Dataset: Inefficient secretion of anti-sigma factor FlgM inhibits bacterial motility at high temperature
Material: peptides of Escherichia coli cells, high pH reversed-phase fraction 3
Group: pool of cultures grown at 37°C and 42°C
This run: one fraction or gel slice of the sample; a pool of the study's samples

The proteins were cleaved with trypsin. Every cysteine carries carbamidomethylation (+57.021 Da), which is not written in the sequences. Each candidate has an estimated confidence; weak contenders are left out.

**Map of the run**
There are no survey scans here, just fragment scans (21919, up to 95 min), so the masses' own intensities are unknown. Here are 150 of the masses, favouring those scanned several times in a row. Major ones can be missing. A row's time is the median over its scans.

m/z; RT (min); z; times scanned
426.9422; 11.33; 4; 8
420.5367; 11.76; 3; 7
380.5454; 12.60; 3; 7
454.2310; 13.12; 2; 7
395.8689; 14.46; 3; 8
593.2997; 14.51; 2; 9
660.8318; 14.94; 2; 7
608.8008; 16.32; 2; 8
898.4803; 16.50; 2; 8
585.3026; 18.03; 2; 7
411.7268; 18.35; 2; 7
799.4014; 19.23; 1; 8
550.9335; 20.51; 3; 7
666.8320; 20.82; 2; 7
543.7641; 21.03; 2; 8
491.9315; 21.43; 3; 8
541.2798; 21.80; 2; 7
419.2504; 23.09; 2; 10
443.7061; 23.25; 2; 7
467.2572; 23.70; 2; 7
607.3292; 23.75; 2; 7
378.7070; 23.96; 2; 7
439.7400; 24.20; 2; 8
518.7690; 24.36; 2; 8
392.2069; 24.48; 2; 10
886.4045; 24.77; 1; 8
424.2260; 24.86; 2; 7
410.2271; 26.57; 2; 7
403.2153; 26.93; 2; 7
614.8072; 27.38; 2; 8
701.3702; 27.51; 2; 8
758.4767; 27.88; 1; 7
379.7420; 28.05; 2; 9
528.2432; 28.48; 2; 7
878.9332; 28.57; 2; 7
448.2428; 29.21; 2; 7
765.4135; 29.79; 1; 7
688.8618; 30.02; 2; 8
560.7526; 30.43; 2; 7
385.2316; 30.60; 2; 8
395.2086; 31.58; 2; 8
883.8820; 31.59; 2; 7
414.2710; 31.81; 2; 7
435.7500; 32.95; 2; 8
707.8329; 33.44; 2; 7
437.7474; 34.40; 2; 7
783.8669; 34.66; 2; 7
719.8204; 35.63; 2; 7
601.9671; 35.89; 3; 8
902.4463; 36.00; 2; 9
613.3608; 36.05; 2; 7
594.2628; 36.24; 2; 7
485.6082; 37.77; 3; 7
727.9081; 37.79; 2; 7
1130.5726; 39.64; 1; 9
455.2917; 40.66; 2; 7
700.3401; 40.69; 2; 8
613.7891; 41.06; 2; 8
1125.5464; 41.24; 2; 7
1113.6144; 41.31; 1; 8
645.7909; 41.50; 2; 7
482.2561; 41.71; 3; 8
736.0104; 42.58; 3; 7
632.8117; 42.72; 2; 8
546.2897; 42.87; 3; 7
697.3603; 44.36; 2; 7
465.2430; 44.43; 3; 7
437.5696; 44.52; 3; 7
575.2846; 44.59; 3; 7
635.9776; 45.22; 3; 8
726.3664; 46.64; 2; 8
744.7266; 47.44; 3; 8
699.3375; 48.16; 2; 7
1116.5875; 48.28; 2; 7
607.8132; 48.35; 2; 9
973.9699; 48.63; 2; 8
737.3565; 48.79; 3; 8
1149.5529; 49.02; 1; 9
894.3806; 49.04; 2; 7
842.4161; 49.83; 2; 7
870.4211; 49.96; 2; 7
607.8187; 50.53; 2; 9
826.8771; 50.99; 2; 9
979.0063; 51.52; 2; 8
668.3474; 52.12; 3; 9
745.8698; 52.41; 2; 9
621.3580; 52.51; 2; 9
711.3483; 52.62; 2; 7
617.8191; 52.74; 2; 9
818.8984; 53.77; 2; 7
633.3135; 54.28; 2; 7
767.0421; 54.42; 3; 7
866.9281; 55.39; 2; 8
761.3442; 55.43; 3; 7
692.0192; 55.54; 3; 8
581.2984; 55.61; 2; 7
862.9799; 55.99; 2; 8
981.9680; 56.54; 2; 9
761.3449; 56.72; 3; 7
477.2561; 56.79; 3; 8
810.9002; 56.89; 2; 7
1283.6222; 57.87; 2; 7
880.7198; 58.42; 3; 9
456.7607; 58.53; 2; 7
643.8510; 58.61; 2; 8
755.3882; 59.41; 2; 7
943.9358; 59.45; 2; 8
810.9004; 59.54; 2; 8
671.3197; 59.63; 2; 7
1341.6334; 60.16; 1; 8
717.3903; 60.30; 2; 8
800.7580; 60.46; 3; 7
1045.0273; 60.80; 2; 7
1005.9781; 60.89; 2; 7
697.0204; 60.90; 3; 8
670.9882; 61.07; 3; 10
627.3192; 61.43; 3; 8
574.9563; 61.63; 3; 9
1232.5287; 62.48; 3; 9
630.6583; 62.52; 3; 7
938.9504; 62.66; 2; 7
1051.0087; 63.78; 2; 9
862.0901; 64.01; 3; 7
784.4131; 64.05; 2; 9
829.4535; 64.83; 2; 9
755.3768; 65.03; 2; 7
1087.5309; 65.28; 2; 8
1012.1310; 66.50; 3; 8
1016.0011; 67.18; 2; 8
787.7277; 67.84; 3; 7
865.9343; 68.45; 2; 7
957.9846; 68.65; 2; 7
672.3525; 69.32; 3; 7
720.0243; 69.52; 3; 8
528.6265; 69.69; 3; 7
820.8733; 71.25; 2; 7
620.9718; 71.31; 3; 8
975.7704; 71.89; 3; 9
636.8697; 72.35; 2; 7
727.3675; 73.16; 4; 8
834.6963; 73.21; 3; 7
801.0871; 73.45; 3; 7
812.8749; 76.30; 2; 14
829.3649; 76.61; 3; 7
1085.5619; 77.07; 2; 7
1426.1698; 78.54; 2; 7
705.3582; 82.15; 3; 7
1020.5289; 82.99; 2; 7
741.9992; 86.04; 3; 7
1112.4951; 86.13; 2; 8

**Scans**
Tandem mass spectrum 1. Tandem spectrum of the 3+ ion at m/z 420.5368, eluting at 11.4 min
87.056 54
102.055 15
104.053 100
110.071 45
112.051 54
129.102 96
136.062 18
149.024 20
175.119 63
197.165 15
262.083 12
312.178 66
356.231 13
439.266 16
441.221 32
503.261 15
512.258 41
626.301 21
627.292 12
Match: KLNM(ox)MNAEHR
Confidence in the match: more likely than not
Alternatives: KLNMM(ox)NAEHR (less likely)
Localization is not certain.
From: Probable Fe(2+)-trafficking protein (yggX, P0A8P4)
Annotation, assuming the first: imm. M at 104.053, y(2) at 312.178, y(1) at 175.119, imm. N at 87.056, imm. H at 110.071, y(4) at 512.258, y(3) at 441.221, y(5) at 626.301, b(4)-64 at 439.266, b(4) at 503.261, imm. E at 102.055, b(3) at 356.231

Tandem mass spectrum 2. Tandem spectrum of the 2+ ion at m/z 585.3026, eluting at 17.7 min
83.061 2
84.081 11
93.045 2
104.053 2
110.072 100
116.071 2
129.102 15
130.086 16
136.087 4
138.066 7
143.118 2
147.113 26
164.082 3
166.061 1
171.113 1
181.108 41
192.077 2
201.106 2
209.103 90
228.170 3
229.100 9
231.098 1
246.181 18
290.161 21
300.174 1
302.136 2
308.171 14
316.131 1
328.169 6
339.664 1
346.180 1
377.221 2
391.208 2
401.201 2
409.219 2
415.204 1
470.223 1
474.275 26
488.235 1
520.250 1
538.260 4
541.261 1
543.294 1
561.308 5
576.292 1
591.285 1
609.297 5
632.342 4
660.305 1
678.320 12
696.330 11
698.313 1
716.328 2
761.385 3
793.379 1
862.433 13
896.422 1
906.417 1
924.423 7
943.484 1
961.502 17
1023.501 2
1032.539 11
Match: HAVTEASPMVK
Confidence in the match: almost certain
Alternatives: nothing close
From: Small ribosomal subunit protein bS6 (rpsF, P0A4D1)
Annotation: imm. H at 110.072, b(2) at 209.103, a(2) at 181.108, y(1) at 147.113, y(4) at 474.275, b(3)-18 at 290.161, y(2) at 246.181, y(9) at 961.502, y(1)-17 at 130.086, y(1)-18 at 129.102, b(3) at 308.171, y(8) at 862.433, b(7)-18 at 678.320, b(7) at 696.330, imm. K-17 at 84.081, y(10) at 1032.539, internal PM at 229.100, b(9) at 924.423, internal PMV at 328.169, b(6) at 609.297, y(5) at 561.308, y(6) at 632.342, b(5) at 538.260, y(7) at 761.385, y(2)-18 at 228.170, b(4) at 409.219, internal PM-28 at 201.106, b(4)-18 at 391.208, y(3) at 377.221, imm. M at 104.053, internal TEA at 302.136, b(10) at 1023.501, internal AVTE at 401.201, internal AV-28 at 143.118, b(9)-18 at 906.417, internal SPMV at 415.204, internal TE at 231.098, internal SPM at 316.131, b(7)-18(2+) at 339.664, y(9)-18 at 943.484, b(5)-18 at 520.250, b(8) at 793.379, a(9) at 896.422, parent-18(2+) at 576.292, internal AV at 171.113, y(5)-18 at 543.294, b(6)-18 at 591.285

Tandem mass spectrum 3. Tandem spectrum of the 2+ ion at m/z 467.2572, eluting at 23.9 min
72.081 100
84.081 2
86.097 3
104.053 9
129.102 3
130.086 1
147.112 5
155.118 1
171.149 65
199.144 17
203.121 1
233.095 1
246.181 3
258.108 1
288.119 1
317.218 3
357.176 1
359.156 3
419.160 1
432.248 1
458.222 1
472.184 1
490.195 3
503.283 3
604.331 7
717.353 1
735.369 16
Match: VVMTADAVK
Confidence in the match: almost certain
Alternatives: nothing close
From: Large ribosomal subunit protein uL4 (rplD, P60725)
Annotation: imm. V at 72.081, a(2) at 171.149, b(2) at 199.144, y(7) at 735.369, imm. M at 104.053, y(6) at 604.331, y(1) at 147.112, internal TADA at 359.156, y(3) at 317.218, y(2) at 246.181, y(5) at 503.283, y(1)-18 at 129.102, imm. K-17 at 84.081, internal MTAD at 419.160, y(1)-17 at 130.086, y(4) at 432.248, internal ADAV at 357.176, internal ADA at 258.108, y(7)-18 at 717.353, internal MT at 233.095, internal TAD at 288.119

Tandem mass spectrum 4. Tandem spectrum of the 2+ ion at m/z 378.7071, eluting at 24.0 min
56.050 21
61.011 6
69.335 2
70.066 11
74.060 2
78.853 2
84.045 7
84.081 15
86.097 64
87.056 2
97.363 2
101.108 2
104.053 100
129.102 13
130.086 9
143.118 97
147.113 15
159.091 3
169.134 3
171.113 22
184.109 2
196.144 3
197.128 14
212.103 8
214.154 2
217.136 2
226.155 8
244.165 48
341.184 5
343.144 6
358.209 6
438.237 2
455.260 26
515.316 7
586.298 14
Match: GLMPNPK
Confidence in the match: almost certain
Alternatives: nothing close
From: Large ribosomal subunit protein uL1 (rplA, P0A7L2)
Annotation: imm. M at 104.053, a(2) at 143.118, imm. L/I at 86.097, y(2) at 244.165, y(4) at 455.260, b(2) at 171.113, imm. K-17 at 84.081, y(1) at 147.113, y(5) at 586.298, y(1)-18 at 129.102, imm. P at 70.066, y(1)-17 at 130.086, internal PN at 212.103, y(2)-18 at 226.155, internal MPN at 343.144, y(3) at 358.209, y(3)-17 at 341.184, internal PN-28 at 184.109, imm. N at 87.056, y(4)-17 at 438.237, imm. K at 101.108

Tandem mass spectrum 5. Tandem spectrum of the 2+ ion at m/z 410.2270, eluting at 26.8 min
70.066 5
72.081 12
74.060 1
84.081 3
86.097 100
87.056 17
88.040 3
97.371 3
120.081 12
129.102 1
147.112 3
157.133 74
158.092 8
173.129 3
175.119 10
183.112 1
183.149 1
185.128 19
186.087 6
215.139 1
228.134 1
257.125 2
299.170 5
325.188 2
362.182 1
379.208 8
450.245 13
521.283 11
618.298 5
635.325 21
Match: ALNAAGFR
Confidence in the match: almost certain
Alternatives: nothing close
From: Small ribosomal subunit protein uS11 (rpsK, P0A7S1)
Annotation: imm. L/I at 86.097, a(2) at 157.133, y(6) at 635.325, b(2) at 185.128, imm. N at 87.056, y(4) at 450.245, imm. F at 120.081, y(5) at 521.283, y(1) at 175.119, y(1)-17 at 158.092, y(3) at 379.208, internal NA at 186.087, b(3) at 299.170, y(6)-17 at 618.298, internal NAA at 257.125, internal LN at 228.134, y(3)-17 at 362.182

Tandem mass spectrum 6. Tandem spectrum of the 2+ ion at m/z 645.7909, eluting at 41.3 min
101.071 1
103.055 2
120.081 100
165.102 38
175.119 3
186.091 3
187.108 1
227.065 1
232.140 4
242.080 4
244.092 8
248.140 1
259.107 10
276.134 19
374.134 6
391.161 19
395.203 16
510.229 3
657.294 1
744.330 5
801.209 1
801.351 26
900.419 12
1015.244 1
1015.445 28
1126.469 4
Match: FQDVGSFDYGR
Confidence in the match: almost certain
Alternatives: nothing close
From: Outer membrane porin C (ompC, P06996)
Annotation: imm. F at 120.081, y(9) at 1015.445, y(7) at 801.351, b(2) at 276.134, b(3) at 391.161, y(3) at 395.203, y(8) at 900.419, b(2)-17 at 259.107, internal QD at 244.092, b(3)-17 at 374.134, y(6) at 744.330, y(10)-17 at 1126.469, y(2) at 232.140, y(1) at 175.119, y(4) at 510.229, imm. Q at 101.071, y(5) at 657.294, a(2) at 248.140

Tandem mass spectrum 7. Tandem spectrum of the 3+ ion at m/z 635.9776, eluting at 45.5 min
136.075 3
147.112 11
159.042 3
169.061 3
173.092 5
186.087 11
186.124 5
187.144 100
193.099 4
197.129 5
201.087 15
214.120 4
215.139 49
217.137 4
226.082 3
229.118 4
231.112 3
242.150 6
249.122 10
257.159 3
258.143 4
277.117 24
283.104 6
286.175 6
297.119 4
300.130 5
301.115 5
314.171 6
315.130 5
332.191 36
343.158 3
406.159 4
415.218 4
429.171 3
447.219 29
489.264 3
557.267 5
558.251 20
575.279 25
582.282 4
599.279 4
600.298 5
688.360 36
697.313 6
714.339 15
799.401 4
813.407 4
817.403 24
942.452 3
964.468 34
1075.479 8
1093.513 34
Match: TLAEGQNVEFEIQDGQK
Confidence in the match: almost certain
Alternatives: nothing close
From: Cold shock-like protein CspC (cspC, P0A9Y8)
Annotation: a(2) at 187.144, b(2) at 215.139, y(6) at 688.360, y(3) at 332.191, y(8) at 964.468, y(9) at 1093.513, y(4) at 447.219, y(5) at 575.279, internal EF at 277.117, y(7) at 817.403, y(5)-17 at 558.251, b(7) at 714.339, internal AE at 201.087, y(1) at 147.112, internal GQ at 186.087, internal EF-28 at 249.122, b(3) at 286.175, internal LAE at 314.171, internal IQ at 242.150, b(7)-17 at 697.313, internal EGQ at 315.130, internal AE-28 at 173.092, internal NV-28 at 186.124, b(2)-18 at 197.129, b(6) at 600.298, internal GQN at 300.130, y(5)-18 at 557.267, internal QDG at 301.115, b(4) at 415.218, y(2)-17 at 258.143, internal EFE at 406.159, internal EGQ-18 at 297.119, internal NV at 214.120, b(8) at 813.407, internal VE at 229.118, b(6)-18 at 582.282, b(9) at 942.452, internal NVE at 343.158, internal EGQN at 429.171, y(2)-18 at 257.159

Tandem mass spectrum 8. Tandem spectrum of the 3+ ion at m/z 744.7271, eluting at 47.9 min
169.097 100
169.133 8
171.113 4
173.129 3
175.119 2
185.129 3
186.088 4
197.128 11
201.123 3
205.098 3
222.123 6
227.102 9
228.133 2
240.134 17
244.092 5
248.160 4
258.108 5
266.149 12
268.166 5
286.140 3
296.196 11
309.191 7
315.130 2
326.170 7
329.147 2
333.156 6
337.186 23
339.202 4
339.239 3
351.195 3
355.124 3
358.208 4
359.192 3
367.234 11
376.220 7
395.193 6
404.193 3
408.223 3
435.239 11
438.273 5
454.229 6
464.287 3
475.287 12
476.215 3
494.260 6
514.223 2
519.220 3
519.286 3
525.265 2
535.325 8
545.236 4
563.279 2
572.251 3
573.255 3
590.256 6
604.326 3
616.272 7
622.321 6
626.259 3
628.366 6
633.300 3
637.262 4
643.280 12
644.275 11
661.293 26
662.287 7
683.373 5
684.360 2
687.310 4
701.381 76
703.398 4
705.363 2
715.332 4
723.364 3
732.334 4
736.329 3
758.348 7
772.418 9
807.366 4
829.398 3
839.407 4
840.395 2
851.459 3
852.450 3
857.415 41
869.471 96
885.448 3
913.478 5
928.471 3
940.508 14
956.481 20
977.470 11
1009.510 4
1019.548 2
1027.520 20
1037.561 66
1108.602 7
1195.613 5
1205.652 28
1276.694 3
Match: FGQGEAAPVVAPAPAPAPEVQTK
Confidence in the match: almost certain
Alternatives: nothing close
From: Outer membrane protein A (ompA, P0A911)
Annotation: internal AP at 169.097, y(8) at 869.471, y(6) at 701.381, y(10) at 1037.561, b(9) at 857.415, y(12) at 1205.652, b(7) at 661.293, internal APAP at 337.186, b(10) at 956.481, b(11) at 1027.520, internal AAP at 240.134, y(9) at 940.508, internal PAP at 266.149, b(7)-18 at 643.280, y(4) at 475.287, internal PVV at 296.196, internal PV at 197.128, y(8)(2+) at 435.239, internal APVV at 367.234, y(7) at 772.418, internal PE at 227.102, internal PV-28 at 169.133, internal PVVAPA at 535.325, internal PEV at 326.170, b(8) at 758.348, y(11) at 1108.602, y(3) at 376.220, b(3) at 333.156, internal PAPEVQ at 622.321, internal PAPE at 395.193, internal PEVQ at 454.229, b(6) at 590.256, internal PAPEV at 494.260, internal APV at 268.166, b(13) at 1195.613, internal GEA at 258.108, y(6)-18 at 683.373, internal VA at 171.113, y(3)-18 at 358.208, b(9)-18 at 839.407, b(11)-18 at 1009.510, internal AAPV at 339.202, internal GQ at 186.088, y(2) at 248.160, b(5) at 519.220, b(2) at 205.098, y(3)-17 at 359.192, y(5) at 604.326, a(7) at 633.300, y(10)(2+) at 519.286, b(6)-18 at 572.251, internal PVVAP at 464.287, y(8)-17 at 852.450, y(13) at 1276.694, y(6)(2+) at 351.195, y(8)-18 at 851.459, internal QGE at 315.130, internal GEAA at 329.147, internal PAPAPE at 563.279, internal VQ at 228.133, y(6)-17 at 684.360, b(9)-17 at 840.395, y(10)-18 at 1019.548

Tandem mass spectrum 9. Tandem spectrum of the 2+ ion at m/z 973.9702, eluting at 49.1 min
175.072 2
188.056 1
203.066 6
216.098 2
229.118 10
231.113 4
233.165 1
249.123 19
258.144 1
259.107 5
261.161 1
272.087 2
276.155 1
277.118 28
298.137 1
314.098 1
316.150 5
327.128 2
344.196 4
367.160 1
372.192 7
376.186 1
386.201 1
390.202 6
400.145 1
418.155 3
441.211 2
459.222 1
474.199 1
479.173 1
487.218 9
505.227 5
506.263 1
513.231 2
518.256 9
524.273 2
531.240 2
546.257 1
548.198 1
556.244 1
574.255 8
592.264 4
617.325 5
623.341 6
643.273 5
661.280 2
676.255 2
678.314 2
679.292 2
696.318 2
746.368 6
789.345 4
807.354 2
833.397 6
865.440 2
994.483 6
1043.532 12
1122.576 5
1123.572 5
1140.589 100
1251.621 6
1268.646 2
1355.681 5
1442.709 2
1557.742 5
Match: EFIDSSQPPLSEVNQEK
Confidence in the match: almost certain
Alternatives: nothing close
From: Uncharacterized sulfatase YdeN (ydeN, P77318)
Annotation: y(10) at 1140.589, b(2) at 277.118, a(2) at 249.123, y(9) at 1043.532, internal ID at 229.118, y(4) at 518.256, b(4)-18 at 487.218, b(5)-18 at 574.255, b(3)-18 at 372.192, y(7) at 833.397, y(11)-17 at 1251.621, y(6) at 746.368, internal DS at 203.066, b(3) at 390.202, internal PPLSEV at 623.341, y(5) at 617.325, internal IDS at 316.150, y(12) at 1355.681, y(14) at 1557.742, y(10)-18 isotope at 1123.572, b(2)-18 at 259.107, y(10)-18 at 1122.576, b(4) at 505.227, b(5) at 592.264, b(7)-18 at 789.345, internal DSSQ at 418.155, internal SQ at 216.098, internal PPLSE at 524.273, b(7) at 807.354, y(13) at 1442.709, b(6) at 679.292, b(6)-18 at 661.280, y(11) at 1268.646, internal SS at 175.072, internal FID at 376.186, internal FI at 261.161, y(2)-18 at 258.144, y(3)-18 at 386.201, y(2) at 276.155, internal IDS-18 at 298.137, internal FI-28 at 233.165

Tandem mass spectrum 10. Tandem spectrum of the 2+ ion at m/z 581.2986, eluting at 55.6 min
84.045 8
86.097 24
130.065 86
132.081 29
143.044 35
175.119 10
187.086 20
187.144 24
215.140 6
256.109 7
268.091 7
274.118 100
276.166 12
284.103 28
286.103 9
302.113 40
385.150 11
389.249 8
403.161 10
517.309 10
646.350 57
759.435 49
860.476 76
Match: DWTIEQITR
Confidence in the match: almost certain
Alternatives: nothing close
From: Tryptophanase (tnaA, P0A853)
Annotation: a(2) at 274.118, y(7) at 860.476, y(5) at 646.350, y(6) at 759.435, b(2) at 302.113, b(2)-18 at 284.103, imm. L/I at 86.097, internal TI-28 at 187.144, y(2) at 276.166, b(3)-18 at 385.150, y(1) at 175.119, y(4) at 517.309, b(3) at 403.161, y(3) at 389.249, imm. E-18 at 84.045, internal TI at 215.140

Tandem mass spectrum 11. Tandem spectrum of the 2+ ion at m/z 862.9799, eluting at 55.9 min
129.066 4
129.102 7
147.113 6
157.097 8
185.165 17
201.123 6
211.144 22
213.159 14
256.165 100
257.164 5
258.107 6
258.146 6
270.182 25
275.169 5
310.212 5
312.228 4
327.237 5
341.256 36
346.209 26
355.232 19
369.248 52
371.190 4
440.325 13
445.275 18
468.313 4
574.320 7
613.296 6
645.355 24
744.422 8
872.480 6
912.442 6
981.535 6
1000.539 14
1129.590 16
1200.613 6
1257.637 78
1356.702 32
Match: VGVIVGAEQQVAEVAQK
Confidence in the match: almost certain
Alternatives: nothing close
From: D-methionine-binding lipoprotein MetQ (metQ, P28635)
Annotation: b(3) at 256.165, y(12) at 1257.637, b(4) at 369.248, a(4) at 341.256, y(13) at 1356.702, y(3) at 346.209, internal GVI at 270.182, y(6) at 645.355, y(4) at 445.275, internal VI-28 at 185.165, y(10) at 1129.590, y(9) at 1000.539, internal VI at 213.159, a(5) at 440.325, b(2) at 157.097, y(7) at 744.422, y(5) at 574.320, a(2) at 129.102, y(11) at 1200.613, y(1) at 147.113, y(2)-17 at 258.146, b(10) at 981.535, y(8) at 872.480, internal EQ at 258.107, y(2) at 275.169, internal VIV at 312.228, internal AEVA at 371.190, b(5) at 468.313, internal GA at 129.066

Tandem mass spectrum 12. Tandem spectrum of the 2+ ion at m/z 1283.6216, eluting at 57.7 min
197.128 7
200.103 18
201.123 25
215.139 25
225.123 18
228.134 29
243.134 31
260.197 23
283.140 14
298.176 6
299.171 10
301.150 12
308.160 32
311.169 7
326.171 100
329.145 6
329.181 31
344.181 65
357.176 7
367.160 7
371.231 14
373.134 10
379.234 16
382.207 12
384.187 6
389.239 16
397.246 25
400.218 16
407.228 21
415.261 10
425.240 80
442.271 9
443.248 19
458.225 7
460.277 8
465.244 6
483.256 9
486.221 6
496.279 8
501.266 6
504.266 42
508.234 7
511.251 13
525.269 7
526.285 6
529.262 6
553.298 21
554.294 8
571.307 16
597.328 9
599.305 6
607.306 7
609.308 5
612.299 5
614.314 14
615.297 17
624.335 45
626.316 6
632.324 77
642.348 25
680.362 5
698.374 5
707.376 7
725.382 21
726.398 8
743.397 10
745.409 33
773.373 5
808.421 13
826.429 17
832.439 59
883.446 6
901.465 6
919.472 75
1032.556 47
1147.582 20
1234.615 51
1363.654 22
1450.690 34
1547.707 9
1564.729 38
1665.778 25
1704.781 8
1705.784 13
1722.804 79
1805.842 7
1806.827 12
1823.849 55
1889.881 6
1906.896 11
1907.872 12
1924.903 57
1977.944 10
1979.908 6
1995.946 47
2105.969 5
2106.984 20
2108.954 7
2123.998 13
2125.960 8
Match: ELTVQATTGTNSESDLSSIQDEIK
Confidence in the match: almost certain
Alternatives: nothing close
From: Flagellin (fliC, P04949)
Annotation: b(3)-18 at 326.171, b(4)-18 at 425.240, y(16) at 1722.804, y(5) at 632.324, y(8) at 919.472, b(3) at 344.181, y(7) at 832.439, y(18) at 1924.903, y(17) at 1823.849, y(11) at 1234.615, y(19) at 1995.946, y(9) at 1032.556, b(6)-18 at 624.335, y(4) at 504.266, y(14) at 1564.729, y(13) at 1450.690, y(6) at 745.409, internal TVQ at 329.181, b(2) at 243.134, internal VQ at 228.134, internal TV at 201.123, a(2) at 215.139, b(6) at 642.348, y(15) at 1665.778, y(2) at 260.197, y(12) at 1363.654, b(7)-18 at 725.382, b(5)-18 at 553.298, y(10) at 1147.582, b(4) at 443.248, internal QA at 200.103, b(2)-18 at 225.123, y(5)-17 at 615.297, b(8)-18 at 826.429, internal TVQA at 400.218, b(5) at 571.307, y(3) at 389.239, y(5)-18 at 614.314, internal QAT-18 at 283.140, y(3)-18 at 371.231, y(20) at 2123.998, y(16)-17 at 1705.784, y(17)-17 at 1806.827, internal QAT at 301.150, y(18)-17 at 1907.872, y(18)-18 at 1906.896, b(7) at 743.397, internal QDE at 373.134, internal VQA at 299.171, y(14)-17 at 1547.707, y(16)-18 at 1704.781, y(17)-18 at 1805.842, internal IQD at 357.176, internal TVQ-18 at 311.169, b(9) at 901.465, b(9)-18 at 883.446, internal IQDE at 486.221, y(20)-18 at 2105.969

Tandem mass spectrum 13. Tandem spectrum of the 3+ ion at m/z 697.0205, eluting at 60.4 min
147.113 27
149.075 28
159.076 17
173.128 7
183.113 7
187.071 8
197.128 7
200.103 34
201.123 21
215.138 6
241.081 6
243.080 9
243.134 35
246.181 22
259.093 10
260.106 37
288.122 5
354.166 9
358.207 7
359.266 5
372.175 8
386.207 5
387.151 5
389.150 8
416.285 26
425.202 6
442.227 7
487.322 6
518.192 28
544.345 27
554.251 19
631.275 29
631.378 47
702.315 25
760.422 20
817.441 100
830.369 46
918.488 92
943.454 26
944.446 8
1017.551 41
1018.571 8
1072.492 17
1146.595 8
Match: MQEEIAQLEVTGESGAGLVK
Confidence in the match: almost certain
Alternatives: nothing close
From: Nucleoid-associated protein YbaB (ybaB, P0A8B7)
Annotation: y(9) at 817.441, y(10) at 918.488, y(7) at 631.378, b(7) at 830.369, y(11) at 1017.551, b(2) at 260.106, internal EI at 243.134, internal AQ at 200.103, b(5) at 631.275, b(4) at 518.192, y(6) at 544.345, y(1) at 147.113, y(4) at 416.285, b(8) at 943.454, b(6) at 702.315, y(2) at 246.181, internal VT at 201.123, y(8) at 760.422, internal TG at 159.076, b(9) at 1072.492, internal EE at 259.093, internal EEI-18 at 354.166, b(2)-17 at 243.080, internal GE at 187.071, internal EEI at 372.175, y(12) at 1146.595, b(3) at 389.150, internal VT-28 at 173.128, internal EIAQ at 442.227, internal VT-18 at 183.113, y(5) at 487.322, internal EE-18 at 241.081, internal EI-28 at 215.138, internal QEE at 387.151, y(3) at 359.266

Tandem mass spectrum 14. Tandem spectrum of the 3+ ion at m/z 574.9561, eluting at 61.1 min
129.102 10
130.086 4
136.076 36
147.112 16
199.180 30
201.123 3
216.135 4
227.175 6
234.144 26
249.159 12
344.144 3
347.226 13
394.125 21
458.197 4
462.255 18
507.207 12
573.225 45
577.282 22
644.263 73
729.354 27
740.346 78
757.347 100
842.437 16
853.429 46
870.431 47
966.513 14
Match: DRGEDALIIYDDLSK
Confidence in the match: almost certain
Alternatives: nothing close
From: ATP synthase subunit alpha (atpA, P0ABB2)
Annotation: b(7) at 757.347, y(6) at 740.346, b(6) at 644.263, b(8) at 870.431, y(7) at 853.429, b(5) at 573.225, imm. Y at 136.076, internal LI-28 at 199.180, a(7) at 729.354, y(2) at 234.144, y(5) at 577.282, internal YDD at 394.125, y(4) at 462.255, a(8) at 842.437, y(1) at 147.112, y(8) at 966.513, y(3) at 347.226, internal IYDD at 507.207, y(1)-18 at 129.102, internal LI at 227.175, y(2)-18 at 216.135, b(4) at 458.197, y(1)-17 at 130.086, internal LS at 201.123, internal DDL at 344.144

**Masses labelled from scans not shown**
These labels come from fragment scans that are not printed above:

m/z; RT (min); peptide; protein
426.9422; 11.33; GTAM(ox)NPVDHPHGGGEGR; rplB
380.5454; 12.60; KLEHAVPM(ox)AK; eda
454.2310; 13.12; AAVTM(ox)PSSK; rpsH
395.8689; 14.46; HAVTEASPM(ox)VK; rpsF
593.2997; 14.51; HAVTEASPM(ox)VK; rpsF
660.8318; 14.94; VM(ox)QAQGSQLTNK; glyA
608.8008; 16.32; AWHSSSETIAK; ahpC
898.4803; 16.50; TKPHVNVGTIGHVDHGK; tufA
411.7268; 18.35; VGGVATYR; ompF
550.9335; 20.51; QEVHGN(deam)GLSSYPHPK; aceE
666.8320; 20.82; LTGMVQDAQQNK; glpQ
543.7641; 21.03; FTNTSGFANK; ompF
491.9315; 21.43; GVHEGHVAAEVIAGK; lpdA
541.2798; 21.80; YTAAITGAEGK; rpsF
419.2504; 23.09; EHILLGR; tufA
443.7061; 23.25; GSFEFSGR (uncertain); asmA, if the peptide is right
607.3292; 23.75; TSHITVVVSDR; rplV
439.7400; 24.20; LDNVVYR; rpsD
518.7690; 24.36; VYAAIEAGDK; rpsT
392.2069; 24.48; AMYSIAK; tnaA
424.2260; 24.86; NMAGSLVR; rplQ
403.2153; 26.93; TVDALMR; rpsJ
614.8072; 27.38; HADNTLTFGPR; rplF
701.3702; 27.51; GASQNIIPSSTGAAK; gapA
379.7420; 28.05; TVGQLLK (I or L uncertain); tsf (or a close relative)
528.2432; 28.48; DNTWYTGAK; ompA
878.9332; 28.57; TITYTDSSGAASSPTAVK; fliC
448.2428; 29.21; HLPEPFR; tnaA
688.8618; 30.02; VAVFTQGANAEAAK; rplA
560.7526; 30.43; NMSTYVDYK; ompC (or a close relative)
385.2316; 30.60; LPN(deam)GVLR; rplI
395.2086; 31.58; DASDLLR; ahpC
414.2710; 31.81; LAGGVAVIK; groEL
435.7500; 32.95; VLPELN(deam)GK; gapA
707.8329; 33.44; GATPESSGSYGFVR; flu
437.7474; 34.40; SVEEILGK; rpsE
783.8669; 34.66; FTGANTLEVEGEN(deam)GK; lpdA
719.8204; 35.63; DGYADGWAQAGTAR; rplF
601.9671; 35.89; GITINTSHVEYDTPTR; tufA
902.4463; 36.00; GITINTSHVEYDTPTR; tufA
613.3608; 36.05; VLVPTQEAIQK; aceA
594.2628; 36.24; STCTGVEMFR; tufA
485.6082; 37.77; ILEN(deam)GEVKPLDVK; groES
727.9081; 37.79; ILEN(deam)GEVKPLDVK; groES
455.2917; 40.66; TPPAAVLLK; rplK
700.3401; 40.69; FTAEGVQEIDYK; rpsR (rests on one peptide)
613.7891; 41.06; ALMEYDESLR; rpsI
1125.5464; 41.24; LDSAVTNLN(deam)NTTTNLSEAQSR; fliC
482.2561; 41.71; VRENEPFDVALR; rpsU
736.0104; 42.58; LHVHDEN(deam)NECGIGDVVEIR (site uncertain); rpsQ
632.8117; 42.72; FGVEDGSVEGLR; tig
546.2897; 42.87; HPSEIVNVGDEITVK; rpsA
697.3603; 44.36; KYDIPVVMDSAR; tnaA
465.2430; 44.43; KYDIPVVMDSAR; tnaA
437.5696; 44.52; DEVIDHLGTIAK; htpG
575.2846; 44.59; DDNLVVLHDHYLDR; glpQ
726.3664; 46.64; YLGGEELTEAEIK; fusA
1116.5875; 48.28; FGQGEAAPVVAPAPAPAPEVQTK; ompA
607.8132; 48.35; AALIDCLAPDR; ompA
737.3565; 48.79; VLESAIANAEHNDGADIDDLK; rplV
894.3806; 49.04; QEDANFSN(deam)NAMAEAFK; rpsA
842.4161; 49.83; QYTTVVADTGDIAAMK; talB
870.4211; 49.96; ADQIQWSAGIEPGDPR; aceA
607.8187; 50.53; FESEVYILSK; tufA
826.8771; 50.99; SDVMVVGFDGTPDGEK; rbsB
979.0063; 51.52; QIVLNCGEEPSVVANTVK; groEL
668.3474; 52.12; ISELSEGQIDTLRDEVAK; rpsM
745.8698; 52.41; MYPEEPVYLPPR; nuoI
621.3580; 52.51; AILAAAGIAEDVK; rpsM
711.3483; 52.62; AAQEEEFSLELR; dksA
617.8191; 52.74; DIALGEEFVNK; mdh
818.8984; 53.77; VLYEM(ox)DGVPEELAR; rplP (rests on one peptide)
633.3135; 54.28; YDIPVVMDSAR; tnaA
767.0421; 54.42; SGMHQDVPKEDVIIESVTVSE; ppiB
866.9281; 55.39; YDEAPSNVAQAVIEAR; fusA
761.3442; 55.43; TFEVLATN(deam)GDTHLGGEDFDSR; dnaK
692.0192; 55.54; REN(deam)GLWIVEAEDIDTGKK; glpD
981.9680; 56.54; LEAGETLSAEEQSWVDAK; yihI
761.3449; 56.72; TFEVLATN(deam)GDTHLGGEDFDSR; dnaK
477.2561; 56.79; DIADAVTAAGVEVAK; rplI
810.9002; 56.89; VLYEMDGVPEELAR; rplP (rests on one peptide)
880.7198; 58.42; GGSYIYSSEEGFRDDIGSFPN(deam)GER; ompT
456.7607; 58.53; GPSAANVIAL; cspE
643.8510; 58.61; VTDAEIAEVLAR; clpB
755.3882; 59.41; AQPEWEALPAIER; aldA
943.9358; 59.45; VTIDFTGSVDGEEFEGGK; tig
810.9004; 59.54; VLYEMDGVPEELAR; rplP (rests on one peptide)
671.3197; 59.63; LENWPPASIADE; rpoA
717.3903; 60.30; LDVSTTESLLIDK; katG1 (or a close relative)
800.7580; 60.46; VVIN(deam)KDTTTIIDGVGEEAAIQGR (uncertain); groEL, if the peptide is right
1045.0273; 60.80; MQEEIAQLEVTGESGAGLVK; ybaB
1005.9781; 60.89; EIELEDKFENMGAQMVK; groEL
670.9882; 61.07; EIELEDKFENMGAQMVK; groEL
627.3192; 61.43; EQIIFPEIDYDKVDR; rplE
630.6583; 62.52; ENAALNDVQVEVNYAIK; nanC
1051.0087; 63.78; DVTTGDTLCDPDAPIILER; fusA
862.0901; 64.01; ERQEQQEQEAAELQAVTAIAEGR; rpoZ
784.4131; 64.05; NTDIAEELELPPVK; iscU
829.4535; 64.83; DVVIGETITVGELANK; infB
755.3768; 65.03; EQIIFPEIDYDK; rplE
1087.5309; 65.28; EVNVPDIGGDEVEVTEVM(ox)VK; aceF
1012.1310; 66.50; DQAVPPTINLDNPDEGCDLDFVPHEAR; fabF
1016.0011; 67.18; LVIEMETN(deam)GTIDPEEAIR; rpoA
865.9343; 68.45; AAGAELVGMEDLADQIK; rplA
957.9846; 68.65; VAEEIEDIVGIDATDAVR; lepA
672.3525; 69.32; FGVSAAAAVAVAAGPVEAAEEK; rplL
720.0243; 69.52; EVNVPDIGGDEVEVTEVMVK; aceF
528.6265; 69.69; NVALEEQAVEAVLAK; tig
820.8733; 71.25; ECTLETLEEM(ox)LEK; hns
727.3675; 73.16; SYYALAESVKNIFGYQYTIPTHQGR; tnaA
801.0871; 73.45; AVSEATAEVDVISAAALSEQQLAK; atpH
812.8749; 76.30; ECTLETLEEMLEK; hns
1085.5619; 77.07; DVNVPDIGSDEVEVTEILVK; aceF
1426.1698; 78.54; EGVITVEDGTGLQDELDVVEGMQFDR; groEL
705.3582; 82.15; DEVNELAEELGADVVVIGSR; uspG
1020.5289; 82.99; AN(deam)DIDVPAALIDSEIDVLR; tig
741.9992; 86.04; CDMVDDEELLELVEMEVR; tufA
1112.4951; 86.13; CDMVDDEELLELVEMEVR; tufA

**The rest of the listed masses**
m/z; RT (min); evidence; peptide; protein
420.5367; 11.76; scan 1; KLNM(ox)MNAEHR (site uncertain); yggX
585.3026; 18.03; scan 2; HAVTEASPMVK; rpsF
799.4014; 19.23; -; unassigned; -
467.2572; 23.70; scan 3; VVMTADAVK; rplD
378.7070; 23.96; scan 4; GLMPNPK; rplA
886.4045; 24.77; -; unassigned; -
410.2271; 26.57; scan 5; ALNAAGFR; rpsK
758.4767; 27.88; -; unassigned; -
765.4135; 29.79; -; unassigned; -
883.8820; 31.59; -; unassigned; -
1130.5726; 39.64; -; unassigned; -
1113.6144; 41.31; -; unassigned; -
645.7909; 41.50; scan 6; FQDVGSFDYGR; ompC
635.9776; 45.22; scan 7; TLAEGQNVEFEIQDGQK; cspC
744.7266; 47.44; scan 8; FGQGEAAPVVAPAPAPAPEVQTK; ompA
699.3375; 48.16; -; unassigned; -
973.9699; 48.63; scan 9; EFIDSSQPPLSEVNQEK; ydeN
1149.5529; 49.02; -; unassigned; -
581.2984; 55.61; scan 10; DWTIEQITR; tnaA
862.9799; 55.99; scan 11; VGVIVGAEQQVAEVAQK; metQ
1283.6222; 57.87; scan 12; ELTVQATTGTNSESDLSSIQDEIK; fliC
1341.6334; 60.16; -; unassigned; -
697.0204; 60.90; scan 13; MQEEIAQLEVTGESGAGLVK; ybaB
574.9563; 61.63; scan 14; DRGEDALIIYDDLSK; atpA
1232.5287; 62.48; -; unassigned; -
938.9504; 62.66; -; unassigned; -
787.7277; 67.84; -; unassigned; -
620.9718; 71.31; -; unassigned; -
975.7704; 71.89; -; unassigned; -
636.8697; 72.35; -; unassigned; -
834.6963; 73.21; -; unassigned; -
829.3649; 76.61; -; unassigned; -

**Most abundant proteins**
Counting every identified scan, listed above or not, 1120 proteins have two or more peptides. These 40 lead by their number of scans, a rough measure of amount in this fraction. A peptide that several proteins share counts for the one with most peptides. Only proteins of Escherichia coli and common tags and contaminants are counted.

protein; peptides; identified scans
Chaperonin GroEL (groEL, P0A6F7); 30; 640
Small ribosomal subunit protein bS1 (rpsA, P0AG69); 22; 399
Elongation factor Tu (tufA, P0A6N3); 24; 321
Tryptophanase (tnaA, P0A853); 26; 282
Glycerol kinase (glpK, P0A6F4); 27; 174
Malate dehydrogenase (mdh, P61891); 11; 144
Chaperone protein DnaK (dnaK, P0A6Z0); 21; 135
Trigger factor (tig, P0A851); 23; 131
Elongation factor G (fusA, P0A6N0); 19; 130
Dihydrolipoyllysine-residue acetyltransferase component of pyruvate dehydrogenase complex (aceF, P06959); 21; 122
Outer membrane protein A (ompA, P0A911); 15; 118
Antigen 43 (flu, P39180); 21; 117
Chaperone protein HtpG (htpG, P0A6Z5); 21; 107
Elongation factor Ts (tsf, P0A6P3); 18; 106
Outer membrane porin C (ompC, P06996); 19; 105
Major outer membrane lipoprotein Lpp (lpp, P69778); 5; 105
Flagellin (fliC, P04949); 19; 98
Protease 7 (ompT, P09169); 16; 93
Glycerophosphodiester phosphodiesterase, periplasmic (glpQ, P09394); 11; 91
D-galactose/methyl-galactoside binding periplasmic protein MglB (mglB, P0AEE5); 15; 89
Isocitrate lyase (aceA, P0A9G6); 13; 89
Chaperone protein ClpB (clpB, P63285); 33; 88
Glyceraldehyde-3-phosphate dehydrogenase A (gapA, P0A9B4); 16; 88
Large ribosomal subunit protein uL2 (rplB, P60424); 16; 86
DNA-directed RNA polymerase subunit beta (rpoB, P0A8V4); 35; 85
Lactaldehyde dehydrogenase (aldA, P25553); 12; 76
Ribose import binding protein RbsB (rbsB, P02925); 11; 76
Outer membrane porin F (ompF, P02931); 10; 75
Aerobic glycerol-3-phosphate dehydrogenase (glpD, P13035); 19; 74
Large ribosomal subunit protein uL1 (rplA, P0A7L2); 9; 74
Large ribosomal subunit protein uL22 (rplV, P61177); 5; 74
Small ribosomal subunit protein uS9 (rpsI, P0A7X5); 6; 72
Pyruvate dehydrogenase E1 component (aceE, P0AFG9); 21; 69
Alkyl hydroperoxide reductase C (ahpC, P0AE10); 9; 69
Isocitrate dehydrogenase [NADP] (icd, P08200); 18; 68
ATP synthase subunit beta (atpD, P0ABB6); 13; 67
Large ribosomal subunit protein bL9 (rplI, P0A7R3); 11; 67
Phosphoenolpyruvate synthase (ppsA, P23538); 20; 65
Cysteine desulfurase IscS (iscS, P0A6B9); 14; 65
ATP synthase subunit alpha (atpA, P0ABB2); 14; 64